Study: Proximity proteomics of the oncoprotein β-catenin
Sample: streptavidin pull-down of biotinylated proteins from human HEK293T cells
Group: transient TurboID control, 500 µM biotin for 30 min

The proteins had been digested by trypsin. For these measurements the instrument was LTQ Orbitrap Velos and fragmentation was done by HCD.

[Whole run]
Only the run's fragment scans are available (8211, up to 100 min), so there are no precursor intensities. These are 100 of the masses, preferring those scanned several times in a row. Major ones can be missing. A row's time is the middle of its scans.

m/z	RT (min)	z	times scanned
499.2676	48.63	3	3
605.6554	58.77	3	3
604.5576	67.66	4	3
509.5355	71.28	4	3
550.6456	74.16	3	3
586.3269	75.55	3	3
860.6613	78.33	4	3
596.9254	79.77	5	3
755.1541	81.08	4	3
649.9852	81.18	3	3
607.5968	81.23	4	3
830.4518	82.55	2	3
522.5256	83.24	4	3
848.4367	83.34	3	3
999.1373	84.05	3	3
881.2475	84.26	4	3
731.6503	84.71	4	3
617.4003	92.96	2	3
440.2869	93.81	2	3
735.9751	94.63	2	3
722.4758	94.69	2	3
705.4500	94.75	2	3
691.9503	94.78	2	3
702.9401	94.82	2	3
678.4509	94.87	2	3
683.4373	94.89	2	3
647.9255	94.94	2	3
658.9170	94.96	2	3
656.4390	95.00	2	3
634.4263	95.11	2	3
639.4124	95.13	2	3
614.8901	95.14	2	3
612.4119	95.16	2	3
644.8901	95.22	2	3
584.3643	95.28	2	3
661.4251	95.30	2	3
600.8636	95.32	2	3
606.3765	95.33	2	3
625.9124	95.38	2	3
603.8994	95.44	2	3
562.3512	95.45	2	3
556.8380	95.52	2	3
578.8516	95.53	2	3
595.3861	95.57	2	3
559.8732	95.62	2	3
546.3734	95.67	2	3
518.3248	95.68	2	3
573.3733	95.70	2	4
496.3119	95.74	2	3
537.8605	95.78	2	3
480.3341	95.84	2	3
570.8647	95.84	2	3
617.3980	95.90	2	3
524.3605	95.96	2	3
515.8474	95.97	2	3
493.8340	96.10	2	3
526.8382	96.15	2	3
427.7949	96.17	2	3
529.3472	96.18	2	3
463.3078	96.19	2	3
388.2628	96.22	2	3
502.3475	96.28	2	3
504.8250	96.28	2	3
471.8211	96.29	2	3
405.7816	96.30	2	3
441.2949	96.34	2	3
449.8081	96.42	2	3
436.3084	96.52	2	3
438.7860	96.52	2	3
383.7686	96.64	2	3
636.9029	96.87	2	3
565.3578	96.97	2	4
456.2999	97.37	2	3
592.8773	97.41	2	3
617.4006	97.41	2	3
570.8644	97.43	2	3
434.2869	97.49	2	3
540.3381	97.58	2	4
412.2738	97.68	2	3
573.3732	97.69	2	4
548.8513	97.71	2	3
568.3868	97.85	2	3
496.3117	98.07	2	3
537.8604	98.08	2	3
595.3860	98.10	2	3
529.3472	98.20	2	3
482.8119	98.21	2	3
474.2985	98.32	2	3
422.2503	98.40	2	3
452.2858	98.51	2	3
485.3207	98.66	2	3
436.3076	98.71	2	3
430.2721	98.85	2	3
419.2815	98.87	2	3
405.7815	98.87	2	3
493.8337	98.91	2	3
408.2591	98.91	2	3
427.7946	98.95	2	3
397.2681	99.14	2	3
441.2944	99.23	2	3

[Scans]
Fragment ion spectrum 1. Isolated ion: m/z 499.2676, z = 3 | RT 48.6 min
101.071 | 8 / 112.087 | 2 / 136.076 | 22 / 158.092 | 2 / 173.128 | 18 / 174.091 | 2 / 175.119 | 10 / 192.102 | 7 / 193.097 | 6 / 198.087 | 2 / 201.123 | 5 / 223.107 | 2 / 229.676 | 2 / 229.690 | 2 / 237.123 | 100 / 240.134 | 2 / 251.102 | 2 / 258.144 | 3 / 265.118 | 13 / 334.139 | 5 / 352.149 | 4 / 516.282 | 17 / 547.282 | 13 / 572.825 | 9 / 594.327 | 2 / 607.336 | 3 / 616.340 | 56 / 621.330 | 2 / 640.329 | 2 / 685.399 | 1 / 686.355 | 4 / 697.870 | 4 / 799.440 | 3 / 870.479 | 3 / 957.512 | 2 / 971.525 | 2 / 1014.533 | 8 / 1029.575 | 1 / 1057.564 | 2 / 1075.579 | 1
Identified fragments:
  175.12 y1
  547.28 y5
  516.28 y10^2
  572.83 y11^2
  616.34 y12^2
  697.87 y13^2
  265.12 b2
  352.15 b3
  158.09 y1-17
  686.36 y6-17
  799.44 y7-17
  870.48 y8-17
  957.51 y9-17
  1014.53 y10-17
  607.34 y12-18^2
  334.14 b3-18
  237.12 a2
  173.13 internal SL-28
  201.12 internal SL
  223.11 internal YS-28
  240.13 internal SLG-18
  251.10 internal YS
  258.14 internal SLG
  112.09 imm(R-17)
  136.08 imm(Y)
Rank 1: TYSLGSALRPSTSR (0.90)

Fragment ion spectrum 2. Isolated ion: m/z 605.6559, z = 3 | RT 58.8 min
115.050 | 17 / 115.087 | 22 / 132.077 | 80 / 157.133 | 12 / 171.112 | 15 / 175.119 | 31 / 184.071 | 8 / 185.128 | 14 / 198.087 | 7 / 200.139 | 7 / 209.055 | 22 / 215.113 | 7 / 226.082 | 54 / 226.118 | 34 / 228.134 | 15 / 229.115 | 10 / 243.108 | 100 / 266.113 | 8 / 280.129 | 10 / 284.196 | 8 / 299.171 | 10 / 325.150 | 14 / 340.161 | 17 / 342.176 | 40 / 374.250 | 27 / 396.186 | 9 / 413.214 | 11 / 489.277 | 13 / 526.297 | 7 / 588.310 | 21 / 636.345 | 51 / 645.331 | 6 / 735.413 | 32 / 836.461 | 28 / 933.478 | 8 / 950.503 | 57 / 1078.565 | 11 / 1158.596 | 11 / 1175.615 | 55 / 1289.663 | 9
Identified fragments:
  175.12 y1
  374.25 y3
  489.28 y4
  636.35 y5
  735.41 y6
  836.46 y7
  950.50 y8
  1078.57 y9
  1175.62 y10
  588.31 y10^2
  1289.66 y11
  645.33 y11^2
  243.11 b2
  342.18 b3
  413.21 b4
  526.30 b5
  933.48 y8-17
  1158.60 y10-17
  226.08 b2-17
  325.15 b3-17
  396.19 b4-17
  215.11 a2
  157.13 internal AL-28
  171.11 internal VA
  185.13 internal AL
  200.14 internal AK
  226.12 internal PQ
  228.13 internal QV
  284.20 internal VAL
  299.17 internal QVA
  340.16 internal NPQ
Rank 1: NQVALNPQNTVFDAKR (0.99)

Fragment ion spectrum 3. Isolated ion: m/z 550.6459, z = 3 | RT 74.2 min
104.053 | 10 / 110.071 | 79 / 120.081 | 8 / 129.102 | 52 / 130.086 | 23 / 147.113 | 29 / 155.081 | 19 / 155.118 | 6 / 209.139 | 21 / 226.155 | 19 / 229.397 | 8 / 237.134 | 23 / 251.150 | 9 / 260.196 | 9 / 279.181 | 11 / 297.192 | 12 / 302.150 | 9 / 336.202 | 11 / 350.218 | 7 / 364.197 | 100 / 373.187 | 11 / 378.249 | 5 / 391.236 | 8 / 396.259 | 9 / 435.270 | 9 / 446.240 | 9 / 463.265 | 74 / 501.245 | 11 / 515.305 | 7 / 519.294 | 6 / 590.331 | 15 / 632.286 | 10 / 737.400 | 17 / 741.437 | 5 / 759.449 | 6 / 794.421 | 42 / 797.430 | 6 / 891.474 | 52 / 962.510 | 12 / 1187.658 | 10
Identified fragments:
  147.11 y1
  260.20 y2
  391.24 y3
  519.29 y4
  590.33 y5
  737.40 y6
  794.42 y7
  891.47 y8
  446.24 y8^2
  962.51 y9
  1187.66 y11
  364.20 b3
  463.27 b4
  759.45 b7
  129.10 y1-18
  130.09 y1-17
  741.44 b7-18
  336.20 a3
  435.27 a4
  155.08 internal PG
  209.14 internal HV-28
  226.16 internal PK
  237.13 internal HV
  251.15 internal LH
  297.19 internal PKA
  302.15 internal PGF
  350.22 internal LHV
  373.19 internal QML
  396.26 internal VPKA
  501.25 internal PGFAQ
  632.29 internal PGFAQM
  104.05 imm(M)
  110.07 imm(H)
  120.08 imm(F)
Rank 1: [+42.0106]-ALHVPKAPGFAQMLK (0.99)

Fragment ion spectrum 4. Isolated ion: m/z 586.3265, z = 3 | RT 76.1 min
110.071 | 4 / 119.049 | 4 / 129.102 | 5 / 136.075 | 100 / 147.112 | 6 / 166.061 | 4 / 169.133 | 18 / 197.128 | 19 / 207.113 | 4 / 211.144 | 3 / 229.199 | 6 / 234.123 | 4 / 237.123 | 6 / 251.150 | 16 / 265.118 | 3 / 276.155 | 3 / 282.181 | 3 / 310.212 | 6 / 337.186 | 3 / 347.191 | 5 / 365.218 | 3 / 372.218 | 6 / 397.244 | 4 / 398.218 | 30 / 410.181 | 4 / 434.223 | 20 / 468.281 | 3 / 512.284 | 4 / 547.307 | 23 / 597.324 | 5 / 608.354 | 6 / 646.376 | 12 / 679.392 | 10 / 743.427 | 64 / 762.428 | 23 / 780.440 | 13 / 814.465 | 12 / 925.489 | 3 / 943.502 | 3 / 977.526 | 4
Identified fragments:
  147.11 y1
  276.16 y2
  347.19 y3
  434.22 y4
  547.31 y5
  646.38 y6
  743.43 y7
  372.22 y7^2
  814.47 y8
  977.53 y9
  251.15 b2
  398.22 b3
  608.35 b5
  679.39 b6
  780.44 b7
  943.50 b8
  129.10 y1-18
  762.43 b7-18
  925.49 b8-18
  169.13 internal PV-28
  197.13 internal PV
  211.14 internal PL
  237.12 internal TY-28
  265.12 internal TY
  282.18 internal PLA
  310.21 internal PVI
  397.24 internal PVIS
  468.28 internal PVISA
  597.32 internal PVISAE
  110.07 imm(H)
  136.08 imm(Y)
Rank 1: IHFPLATYAPVISAEK (0.99)

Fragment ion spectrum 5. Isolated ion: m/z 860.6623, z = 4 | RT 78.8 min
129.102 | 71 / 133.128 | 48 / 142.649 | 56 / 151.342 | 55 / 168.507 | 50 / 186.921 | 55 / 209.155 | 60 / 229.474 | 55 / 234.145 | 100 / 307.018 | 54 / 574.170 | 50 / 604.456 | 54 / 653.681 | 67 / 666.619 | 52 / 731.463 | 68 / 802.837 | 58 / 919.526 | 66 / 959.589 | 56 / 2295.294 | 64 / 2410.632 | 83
Identified fragments:
  234.15 y2
  731.46 y7
  919.53 y9
  129.10 y1-18
Rank 1: KEAESC[+57.0215]DC[+57.0215]LQGFQLTHSLGGGTGSGMGTLLISK (0.40); KEAESC[+57.0215]DC[+57.0215]LQGFQLTHSLGGGTGSGMGTLLLSK (0.15)
I/L variants: identical fragment masses.

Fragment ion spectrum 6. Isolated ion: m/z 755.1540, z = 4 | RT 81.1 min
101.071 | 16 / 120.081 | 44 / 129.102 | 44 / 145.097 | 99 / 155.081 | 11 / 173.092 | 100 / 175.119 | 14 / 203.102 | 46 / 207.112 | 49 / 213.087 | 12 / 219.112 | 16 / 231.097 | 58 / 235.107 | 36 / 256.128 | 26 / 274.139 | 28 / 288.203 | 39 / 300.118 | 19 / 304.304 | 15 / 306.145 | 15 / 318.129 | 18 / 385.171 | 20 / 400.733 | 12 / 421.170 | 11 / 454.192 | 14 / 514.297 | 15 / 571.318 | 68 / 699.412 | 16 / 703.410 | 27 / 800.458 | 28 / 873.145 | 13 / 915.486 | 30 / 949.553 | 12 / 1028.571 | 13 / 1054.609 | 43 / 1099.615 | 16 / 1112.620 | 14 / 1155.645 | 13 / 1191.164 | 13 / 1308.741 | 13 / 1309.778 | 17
Identified fragments:
  175.12 y1
  288.20 y2
  514.30 y4
  571.32 y5
  699.41 y6
  800.46 y7
  400.73 y7^2
  915.49 y8
  1028.57 y9
  1099.62 y10
  949.55 y17^2
  1054.61 y19^2
  703.41 y19^3
  1155.65 y21^2
  1191.16 y22^2
  173.09 b2
  274.14 b3
  155.08 b2-18
  256.13 b3-18
  385.17 b4-18
  145.10 a2
  203.10 internal TE-28
  207.11 internal SF-28
  213.09 internal DP
  219.11 internal FA
  231.10 internal TE
  235.11 internal SF
  300.12 internal SDP
  306.15 internal SFA
  318.13 internal TES
  421.17 internal FASD
  120.08 imm(F)
Rank 1: TATESFASDPILYRPVAVALDTKGPEIR (0.99)

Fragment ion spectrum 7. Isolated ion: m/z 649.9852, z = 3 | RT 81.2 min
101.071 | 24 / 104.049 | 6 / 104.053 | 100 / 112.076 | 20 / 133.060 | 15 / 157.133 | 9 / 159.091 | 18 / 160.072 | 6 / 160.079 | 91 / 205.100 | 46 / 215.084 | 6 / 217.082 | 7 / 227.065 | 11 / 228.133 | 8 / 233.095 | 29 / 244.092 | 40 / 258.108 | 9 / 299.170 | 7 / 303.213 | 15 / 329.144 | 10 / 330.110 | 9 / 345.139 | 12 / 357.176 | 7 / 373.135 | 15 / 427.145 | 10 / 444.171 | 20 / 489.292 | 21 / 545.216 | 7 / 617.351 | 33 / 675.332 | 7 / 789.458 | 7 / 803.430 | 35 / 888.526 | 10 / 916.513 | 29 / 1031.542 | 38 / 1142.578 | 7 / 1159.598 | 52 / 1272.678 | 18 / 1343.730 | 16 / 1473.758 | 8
Identified fragments:
  303.21 y2
  489.29 y3
  617.35 y4
  803.43 y5
  916.51 y6
  1031.54 y7
  1159.60 y8
  1272.68 y9
  1343.73 y10
  233.10 b2
  1142.58 y8-17
  215.08 b2-18
  330.11 b3-18
  205.10 a2
  217.08 internal TD
  244.09 internal DQ
  258.11 internal QE
  329.14 internal QEA
  345.14 internal TDQ
  357.18 internal IQD
  373.14 internal DQE
  444.17 internal DQEA
  101.07 imm(Q)
  104.05 imm(M)
  159.09 imm(W)
Rank 1: MTDQEAIQDLWQWRK (0.99)

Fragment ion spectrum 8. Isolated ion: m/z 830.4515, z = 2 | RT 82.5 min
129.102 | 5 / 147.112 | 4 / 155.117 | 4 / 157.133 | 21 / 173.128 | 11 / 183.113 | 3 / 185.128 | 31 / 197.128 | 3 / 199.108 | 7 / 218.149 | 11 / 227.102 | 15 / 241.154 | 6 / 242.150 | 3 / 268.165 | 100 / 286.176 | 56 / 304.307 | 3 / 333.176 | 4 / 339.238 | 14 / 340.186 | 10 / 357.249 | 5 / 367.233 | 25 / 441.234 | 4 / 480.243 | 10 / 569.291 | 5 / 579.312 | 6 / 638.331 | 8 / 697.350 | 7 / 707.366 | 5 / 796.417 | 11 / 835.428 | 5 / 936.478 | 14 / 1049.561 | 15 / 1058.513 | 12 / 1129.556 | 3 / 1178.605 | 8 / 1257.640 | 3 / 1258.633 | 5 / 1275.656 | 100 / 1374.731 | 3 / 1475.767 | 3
Identified fragments:
  147.11 y1
  218.15 y2
  333.18 y3
  480.24 y4
  579.31 y5
  707.37 y6
  835.43 y7
  936.48 y8
  1049.56 y9
  1178.61 y10
  1275.66 y11
  638.33 y11^2
  1374.73 y12
  1475.77 y13
  185.13 b2
  286.18 b3
  129.10 y1-18
  1257.64 y11-18
  1258.63 y11-17
  268.17 b3-18
  367.23 b4-18
  157.13 a2
  197.13 internal VP
  199.11 internal PE-28
  227.10 internal PE
  340.19 internal PEL
  441.23 internal PELT
  569.29 internal PELTQ
  697.35 internal PELTQQ
Rank 1: ALTVPELTQQVFDAK (0.99)

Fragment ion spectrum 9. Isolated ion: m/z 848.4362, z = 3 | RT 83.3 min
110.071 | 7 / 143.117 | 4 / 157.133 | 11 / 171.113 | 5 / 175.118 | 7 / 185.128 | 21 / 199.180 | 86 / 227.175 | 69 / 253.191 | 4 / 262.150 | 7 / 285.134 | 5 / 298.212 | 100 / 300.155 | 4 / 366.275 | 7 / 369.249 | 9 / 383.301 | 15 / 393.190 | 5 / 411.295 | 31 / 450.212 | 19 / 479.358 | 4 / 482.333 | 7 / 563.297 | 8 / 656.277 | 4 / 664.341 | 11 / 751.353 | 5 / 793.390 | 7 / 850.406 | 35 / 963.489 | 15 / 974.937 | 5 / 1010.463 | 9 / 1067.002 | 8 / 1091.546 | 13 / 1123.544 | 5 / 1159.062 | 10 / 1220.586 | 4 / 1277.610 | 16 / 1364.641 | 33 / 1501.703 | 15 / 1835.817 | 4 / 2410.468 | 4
Identified fragments:
  175.12 y1
  262.15 y2
  393.19 y3
  450.21 y4
  563.30 y5
  664.34 y6
  793.39 y7
  850.41 y8
  963.49 y9
  1091.55 y10
  1220.59 y11
  1277.61 y12
  1364.64 y13
  1501.70 y14
  751.35 y14^2
  974.94 y18^2
  1010.46 y19^2
  1067.00 y20^2
  1123.54 y21^2
  1159.06 y22^2
  227.18 b2
  298.21 b3
  411.30 b4
  199.18 a2
  383.30 a4
  143.12 internal LG-28
  157.13 internal IA-28
  171.11 internal LG
  185.13 internal IA
  285.13 internal FH
  300.16 internal LGE
  369.25 internal ALLA
  110.07 imm(H)
Rank 1: LIALLANGEFHSGEQLGETLGMSR (0.99)

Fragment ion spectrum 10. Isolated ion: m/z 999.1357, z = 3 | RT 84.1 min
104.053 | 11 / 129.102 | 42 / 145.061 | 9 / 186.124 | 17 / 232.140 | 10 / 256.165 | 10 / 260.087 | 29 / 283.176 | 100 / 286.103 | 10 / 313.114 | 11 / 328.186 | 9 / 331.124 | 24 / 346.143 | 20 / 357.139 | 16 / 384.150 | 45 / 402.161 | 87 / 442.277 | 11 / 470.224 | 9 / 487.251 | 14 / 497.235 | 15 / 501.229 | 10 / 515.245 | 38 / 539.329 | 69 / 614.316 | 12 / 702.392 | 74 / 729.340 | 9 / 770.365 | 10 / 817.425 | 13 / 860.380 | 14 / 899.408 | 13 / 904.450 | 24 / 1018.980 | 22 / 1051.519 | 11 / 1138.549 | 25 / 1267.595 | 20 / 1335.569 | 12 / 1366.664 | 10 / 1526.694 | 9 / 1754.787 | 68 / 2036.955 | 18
Identified fragments:
  232.14 y2
  442.28 y4
  539.33 y5
  702.39 y6
  817.43 y7
  904.45 y8
  1051.52 y9
  1138.55 y10
  1267.60 y11
  1366.66 y12
  1526.69 y13
  1754.79 y15
  2036.96 y18
  1018.98 y18^2
  145.06 b2
  260.09 b3
  331.12 b4
  402.16 b5
  515.25 b6
  614.32 b7
  729.34 b8
  860.38 b9
  313.11 b4-18
  384.15 b5-18
  497.24 b6-18
  487.25 a6
  186.12 internal GK
  256.17 internal AAI
  283.18 internal PGK
  328.19 internal IVD
  346.14 internal VDM
  104.05 imm(M)
Rank 1: SGDAAIVDMVPGKPMC[+57.0215]VESFSDYPPLGR (0.99)

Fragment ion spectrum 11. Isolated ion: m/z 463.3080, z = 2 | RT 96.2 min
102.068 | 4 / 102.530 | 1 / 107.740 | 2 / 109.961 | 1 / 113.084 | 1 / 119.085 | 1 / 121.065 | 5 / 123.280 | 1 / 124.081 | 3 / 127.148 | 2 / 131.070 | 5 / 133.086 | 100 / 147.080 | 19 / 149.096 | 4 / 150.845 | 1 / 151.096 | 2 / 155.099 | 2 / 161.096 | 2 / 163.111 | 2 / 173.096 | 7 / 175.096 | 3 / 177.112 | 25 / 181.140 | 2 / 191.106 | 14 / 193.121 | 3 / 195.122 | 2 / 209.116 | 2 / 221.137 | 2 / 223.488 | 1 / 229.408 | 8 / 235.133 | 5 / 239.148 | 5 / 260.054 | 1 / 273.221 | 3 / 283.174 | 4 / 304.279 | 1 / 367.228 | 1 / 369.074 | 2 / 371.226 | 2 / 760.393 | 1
Identified fragments:
  371.23 b3
Rank 1: LKELVVPK (0.60)

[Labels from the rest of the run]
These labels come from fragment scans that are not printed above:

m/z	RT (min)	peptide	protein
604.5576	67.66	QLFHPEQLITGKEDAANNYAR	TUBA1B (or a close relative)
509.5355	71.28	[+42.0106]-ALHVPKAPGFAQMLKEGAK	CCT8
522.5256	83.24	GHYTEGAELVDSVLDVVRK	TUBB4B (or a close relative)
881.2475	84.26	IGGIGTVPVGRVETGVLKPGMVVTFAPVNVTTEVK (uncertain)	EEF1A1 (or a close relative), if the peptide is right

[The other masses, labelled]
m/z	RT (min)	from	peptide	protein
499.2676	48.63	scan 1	TYSLGSALRPSTSR	VIM
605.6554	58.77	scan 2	NQVALNPQNTVFDAKR	HSPA1A
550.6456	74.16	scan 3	[+42.0106]-ALHVPKAPGFAQMLK	CCT8
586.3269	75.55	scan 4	IHFPLATYAPVISAEK	TUBA1B (or a close relative)
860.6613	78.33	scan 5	KEAESC[+57.0215]DC[+57.0215]LQGFQLTHSLGGGTGSGMGTLLISK (only a guess)	TUBB4B (or a close relative), if the peptide is right
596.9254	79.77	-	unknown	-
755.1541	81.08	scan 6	TATESFASDPILYRPVAVALDTKGPEIR	PKM
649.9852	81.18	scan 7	MTDQEAIQDLWQWRK	NPM1
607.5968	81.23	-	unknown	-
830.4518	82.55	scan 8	ALTVPELTQQVFDAK	TUBB
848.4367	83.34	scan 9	LIALLANGEFHSGEQLGETLGMSR	birA of Escherichia coli, a contaminant
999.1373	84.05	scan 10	SGDAAIVDMVPGKPMC[+57.0215]VESFSDYPPLGR	EEF1A1 (or a close relative)
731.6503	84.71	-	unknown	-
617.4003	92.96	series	likely a PEG-type polymer or detergent, in a series 44.026 Da apart in neutral mass	-
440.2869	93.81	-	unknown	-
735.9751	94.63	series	likely a PEG-type polymer or detergent, in a series 44.026 Da apart in neutral mass	-
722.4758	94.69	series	likely a PEG-type polymer or detergent, in a series 44.026 Da apart in neutral mass	-
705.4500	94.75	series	likely a PEG-type polymer or detergent, in a series 44.026 Da apart in neutral mass	-
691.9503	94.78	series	likely a PEG-type polymer or detergent, in a series 44.026 Da apart in neutral mass	-
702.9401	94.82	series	likely a PEG-type polymer or detergent, in a series 44.026 Da apart in neutral mass	-
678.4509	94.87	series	likely a PEG-type polymer or detergent, in a series 44.026 Da apart in neutral mass	-
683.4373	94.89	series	likely a PEG-type polymer or detergent, in a series 44.026 Da apart in neutral mass	-
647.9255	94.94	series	likely a PEG-type polymer or detergent, in a series 44.026 Da apart in neutral mass	-
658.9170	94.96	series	likely a PEG-type polymer or detergent, in a series 44.026 Da apart in neutral mass	-
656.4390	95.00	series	likely a PEG-type polymer or detergent, in a series 44.026 Da apart in neutral mass	-
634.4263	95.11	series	likely a PEG-type polymer or detergent, in a series 44.026 Da apart in neutral mass	-
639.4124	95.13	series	likely a PEG-type polymer or detergent, in a series 44.026 Da apart in neutral mass	-
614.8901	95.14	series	likely a PEG-type polymer or detergent, in a series 44.026 Da apart in neutral mass	-
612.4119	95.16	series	likely a PEG-type polymer or detergent, in a series 44.026 Da apart in neutral mass	-
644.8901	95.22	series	likely a PEG-type polymer or detergent, in a series 44.026 Da apart in neutral mass	-
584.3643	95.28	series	likely a PEG-type polymer or detergent, in a series 44.026 Da apart in neutral mass	-
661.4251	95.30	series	likely a PEG-type polymer or detergent, in a series 44.026 Da apart in neutral mass	-
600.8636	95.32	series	likely a PEG-type polymer or detergent, in a series 44.026 Da apart in neutral mass	-
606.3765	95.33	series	likely a PEG-type polymer or detergent, in a series 44.026 Da apart in neutral mass	-
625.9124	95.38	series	likely a PEG-type polymer or detergent, in a series 44.026 Da apart in neutral mass	-
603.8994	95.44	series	likely a PEG-type polymer or detergent, in a series 44.026 Da apart in neutral mass	-
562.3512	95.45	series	likely a PEG-type polymer or detergent, in a series 44.026 Da apart in neutral mass	-
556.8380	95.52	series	likely a PEG-type polymer or detergent, in a series 44.026 Da apart in neutral mass	-
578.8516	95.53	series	likely a PEG-type polymer or detergent, in a series 44.026 Da apart in neutral mass	-
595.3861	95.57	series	likely a PEG-type polymer or detergent, in a series 44.026 Da apart in neutral mass	-
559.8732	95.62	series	likely a PEG-type polymer or detergent, in a series 44.026 Da apart in neutral mass	-
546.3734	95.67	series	likely a PEG-type polymer or detergent, in a series 44.026 Da apart in neutral mass	-
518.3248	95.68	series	likely a PEG-type polymer or detergent, in a series 44.026 Da apart in neutral mass	-
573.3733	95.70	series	likely a PEG-type polymer or detergent, in a series 44.026 Da apart in neutral mass	-
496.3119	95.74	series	likely a PEG-type polymer or detergent, in a series 44.026 Da apart in neutral mass	-
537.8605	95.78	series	likely a PEG-type polymer or detergent, in a series 44.026 Da apart in neutral mass	-
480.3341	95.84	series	likely a PEG-type polymer or detergent, in a series 44.026 Da apart in neutral mass	-
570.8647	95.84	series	likely a PEG-type polymer or detergent, in a series 44.026 Da apart in neutral mass	-
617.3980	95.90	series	likely a PEG-type polymer or detergent, in a series 44.026 Da apart in neutral mass	-
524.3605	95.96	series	likely a PEG-type polymer or detergent, in a series 44.026 Da apart in neutral mass	-
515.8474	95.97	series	likely a PEG-type polymer or detergent, in a series 44.026 Da apart in neutral mass	-
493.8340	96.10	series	likely a PEG-type polymer or detergent, in a series 44.026 Da apart in neutral mass	-
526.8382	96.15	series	likely a PEG-type polymer or detergent, in a series 44.026 Da apart in neutral mass	-
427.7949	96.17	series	likely a PEG-type polymer or detergent, in a series 44.026 Da apart in neutral mass	-
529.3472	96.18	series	likely a PEG-type polymer or detergent, in a series 44.026 Da apart in neutral mass	-
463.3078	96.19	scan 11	LKELVVPK (uncertain)	LONP1, if the peptide is right
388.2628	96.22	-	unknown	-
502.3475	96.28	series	likely a PEG-type polymer or detergent, in a series 44.026 Da apart in neutral mass	-
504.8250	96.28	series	likely a PEG-type polymer or detergent, in a series 44.026 Da apart in neutral mass	-
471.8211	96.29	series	likely a PEG-type polymer or detergent, in a series 44.026 Da apart in neutral mass	-
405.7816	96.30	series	likely a PEG-type polymer or detergent, in a series 44.026 Da apart in neutral mass	-
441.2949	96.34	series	likely a PEG-type polymer or detergent, in a series 44.026 Da apart in neutral mass	-
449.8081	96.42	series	likely a PEG-type polymer or detergent, in a series 44.026 Da apart in neutral mass	-
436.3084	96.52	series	likely a PEG-type polymer or detergent, in a series 44.026 Da apart in neutral mass	-
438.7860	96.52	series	likely a PEG-type polymer or detergent, in a series 44.026 Da apart in neutral mass	-
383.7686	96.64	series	likely a PEG-type polymer or detergent, in a series 44.026 Da apart in neutral mass	-
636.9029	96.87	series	likely a PEG-type polymer or detergent, in a series 44.026 Da apart in neutral mass	-
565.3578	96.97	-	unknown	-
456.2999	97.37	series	likely a PEG-type polymer or detergent, in a series 44.026 Da apart in neutral mass	-
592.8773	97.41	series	likely a PEG-type polymer or detergent, in a series 44.026 Da apart in neutral mass	-
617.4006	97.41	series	likely a PEG-type polymer or detergent, in a series 44.026 Da apart in neutral mass	-
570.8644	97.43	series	likely a PEG-type polymer or detergent, in a series 44.026 Da apart in neutral mass	-
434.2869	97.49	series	likely a PEG-type polymer or detergent, in a series 44.026 Da apart in neutral mass	-
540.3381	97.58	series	likely a PEG-type polymer or detergent, in a series 44.026 Da apart in neutral mass	-
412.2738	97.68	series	likely a PEG-type polymer or detergent, in a series 44.026 Da apart in neutral mass	-
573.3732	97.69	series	likely a PEG-type polymer or detergent, in a series 44.026 Da apart in neutral mass	-
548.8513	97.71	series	likely a PEG-type polymer or detergent, in a series 44.026 Da apart in neutral mass	-
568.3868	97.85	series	likely a PEG-type polymer or detergent, in a series 44.026 Da apart in neutral mass	-
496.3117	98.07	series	likely a PEG-type polymer or detergent, in a series 44.026 Da apart in neutral mass	-
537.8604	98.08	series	likely a PEG-type polymer or detergent, in a series 44.026 Da apart in neutral mass	-
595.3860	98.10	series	likely a PEG-type polymer or detergent, in a series 44.026 Da apart in neutral mass	-
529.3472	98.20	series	likely a PEG-type polymer or detergent, in a series 44.026 Da apart in neutral mass	-
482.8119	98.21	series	likely a PEG-type polymer or detergent, in a series 44.026 Da apart in neutral mass	-
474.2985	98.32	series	likely a PEG-type polymer or detergent, in a series 44.026 Da apart in neutral mass	-
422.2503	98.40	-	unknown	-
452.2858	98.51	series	likely a PEG-type polymer or detergent, in a series 44.026 Da apart in neutral mass	-
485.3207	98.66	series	likely a PEG-type polymer or detergent, in a series 44.026 Da apart in neutral mass	-
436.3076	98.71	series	likely a PEG-type polymer or detergent, in a series 44.026 Da apart in neutral mass	-
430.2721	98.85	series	likely a PEG-type polymer or detergent, in a series 44.026 Da apart in neutral mass	-
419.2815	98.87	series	likely a PEG-type polymer or detergent, in a series 44.026 Da apart in neutral mass	-
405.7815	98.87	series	likely a PEG-type polymer or detergent, in a series 44.026 Da apart in neutral mass	-
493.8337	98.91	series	likely a PEG-type polymer or detergent, in a series 44.026 Da apart in neutral mass	-
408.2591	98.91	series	likely a PEG-type polymer or detergent, in a series 44.026 Da apart in neutral mass	-
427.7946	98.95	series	likely a PEG-type polymer or detergent, in a series 44.026 Da apart in neutral mass	-
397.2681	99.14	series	likely a PEG-type polymer or detergent, in a series 44.026 Da apart in neutral mass	-
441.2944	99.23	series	likely a PEG-type polymer or detergent, in a series 44.026 Da apart in neutral mass	-

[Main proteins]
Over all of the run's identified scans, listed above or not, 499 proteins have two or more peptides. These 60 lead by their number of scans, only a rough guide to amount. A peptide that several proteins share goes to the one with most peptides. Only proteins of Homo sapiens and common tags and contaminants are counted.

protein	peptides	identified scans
Tubulin beta-4B chain (TUBB4B, P68371)	24	46
T-complex protein 1 subunit theta (CCT8, P50990)	27	42
Heat shock 70 kDa protein 1A (HSPA1A, P0DMV8)	29	41
Proliferation marker protein Ki-67 (MKI67, P46013)	36	39
Vimentin (VIM, P08670)	30	39
Talin-1 (TLN1, Q9Y490)	34	38
Fatty acid synthase (FASN, P49327)	33	38
Serine/arginine repetitive matrix protein 2 (SRRM2, Q9UQ35)	28	31
Pyruvate kinase PKM (PKM, P14618)	20	29
Actin, cytoplasmic 2 (ACTG1, P63261)	19	29
Tubulin alpha-1B chain (TUBA1B, P68363) (or a close relative)	16	28
Heterogeneous nuclear ribonucleoprotein M (HNRNPM, P52272)	24	26
Alpha-enolase (ENO1, P06733)	18	26
Probable ATP-dependent RNA helicase DDX5 (DDX5, P17844)	23	25
Pyruvate carboxylase, mitochondrial (PC, P11498)	21	23
T-complex protein 1 subunit gamma (CCT3, P49368)	19	23
Heat shock protein HSP 90-beta (HSP90AB1, P08238)	20	22
Eukaryotic translation initiation factor 4 gamma 1 (EIF4G1, Q04637)	19	22
ATP-dependent RNA helicase DDX3X (DDX3X, O00571)	19	22
Non-POU domain-containing octamer-binding protein (NONO, Q15233)	12	22
E3 SUMO-protein ligase RanBP2 (RANBP2, P49792)	21	21
Microtubule-associated protein 4 (MAP4, P27816)	19	21
Poly [ADP-ribose] polymerase 1 (PARP1, P09874)	17	21
Splicing factor 3B subunit 1 (SF3B1, O75533)	16	20
Heat shock cognate 71 kDa protein (HSPA8, P11142)	15	19
ATP synthase F(1) complex subunit beta, mitochondrial (ATP5F1B, P06576)	15	18
T-complex protein 1 subunit delta (CCT4, P50991)	15	17
Elongation factor 1-alpha 1 (EEF1A1, P68104) (or a close relative)	12	17
Angiomotin (AMOT, Q4VCS5)	14	16
Eukaryotic initiation factor 4A-I (EIF4A1, P60842)	12	16
ATP synthase F(1) complex subunit alpha, mitochondrial (ATP5F1A, P25705)	15	15
Probable ATP-dependent RNA helicase DDX46 (DDX46, Q7L014)	15	15
ATP-dependent RNA helicase A (DHX9, Q08211)	13	15
Filamin-A (FLNA, P21333)	14	14
Elongation factor 2 (EEF2, P13639)	13	14
D-3-phosphoglycerate dehydrogenase (PHGDH, O43175)	13	14
Prohibitin 1 (PHB1, P35232)	12	14
Mediator of DNA damage checkpoint protein 1 (MDC1, Q14676)	13	13
Lymphoid-specific helicase (HELLS, Q9NRZ9)	13	13
T-complex protein 1 subunit zeta (CCT6A, P40227)	12	13
General transcription factor II-I (GTF2I, P78347)	12	13
ADP/ATP translocase 2 (SLC25A5, P05141)	11	13
60 kDa heat shock protein, mitochondrial (HSPD1, P10809)	11	13
Lamina-associated polypeptide 2, isoforms beta/gamma (TMPO, P42167)	10	13
Tubulin beta chain (TUBB, P07437)	5	13
Bifunctional glutamate/proline--tRNA ligase (EPRS1, P07814)	12	12
Scaffold attachment factor B1 (SAFB, Q15424)	11	12
Nucleolin (NCL, P19338)	11	12
T-complex protein 1 subunit eta (CCT7, Q99832)	10	12
T-complex protein 1 subunit alpha (TCP1, P17987)	8	12
Bifunctional ligase/repressor BirA (birA, P06709, Escherichia coli), a common contaminant	8	12
Ran GTPase-activating protein 1 (RANGAP1, P46060)	11	11
Nucleolar RNA helicase 2 (DDX21, Q9NR30)	11	11
Zinc finger CCCH-type antiviral protein 1 (ZC3HAV1, Q7Z2W4)	11	11
Chromodomain-helicase-DNA-binding protein 4 (CHD4, Q14839)	11	11
Nuclear pore complex protein Nup153 (NUP153, P49790)	11	11
Endoplasmic reticulum chaperone BiP (HSPA5, P11021)	11	11
U4/U6.U5 tri-snRNP-associated protein 1 (SART1, O43290)	11	11
T-complex protein 1 subunit beta (CCT2, P78371)	10	11
Small ribosomal subunit protein eS1 (RPS3A, P61247)	10	11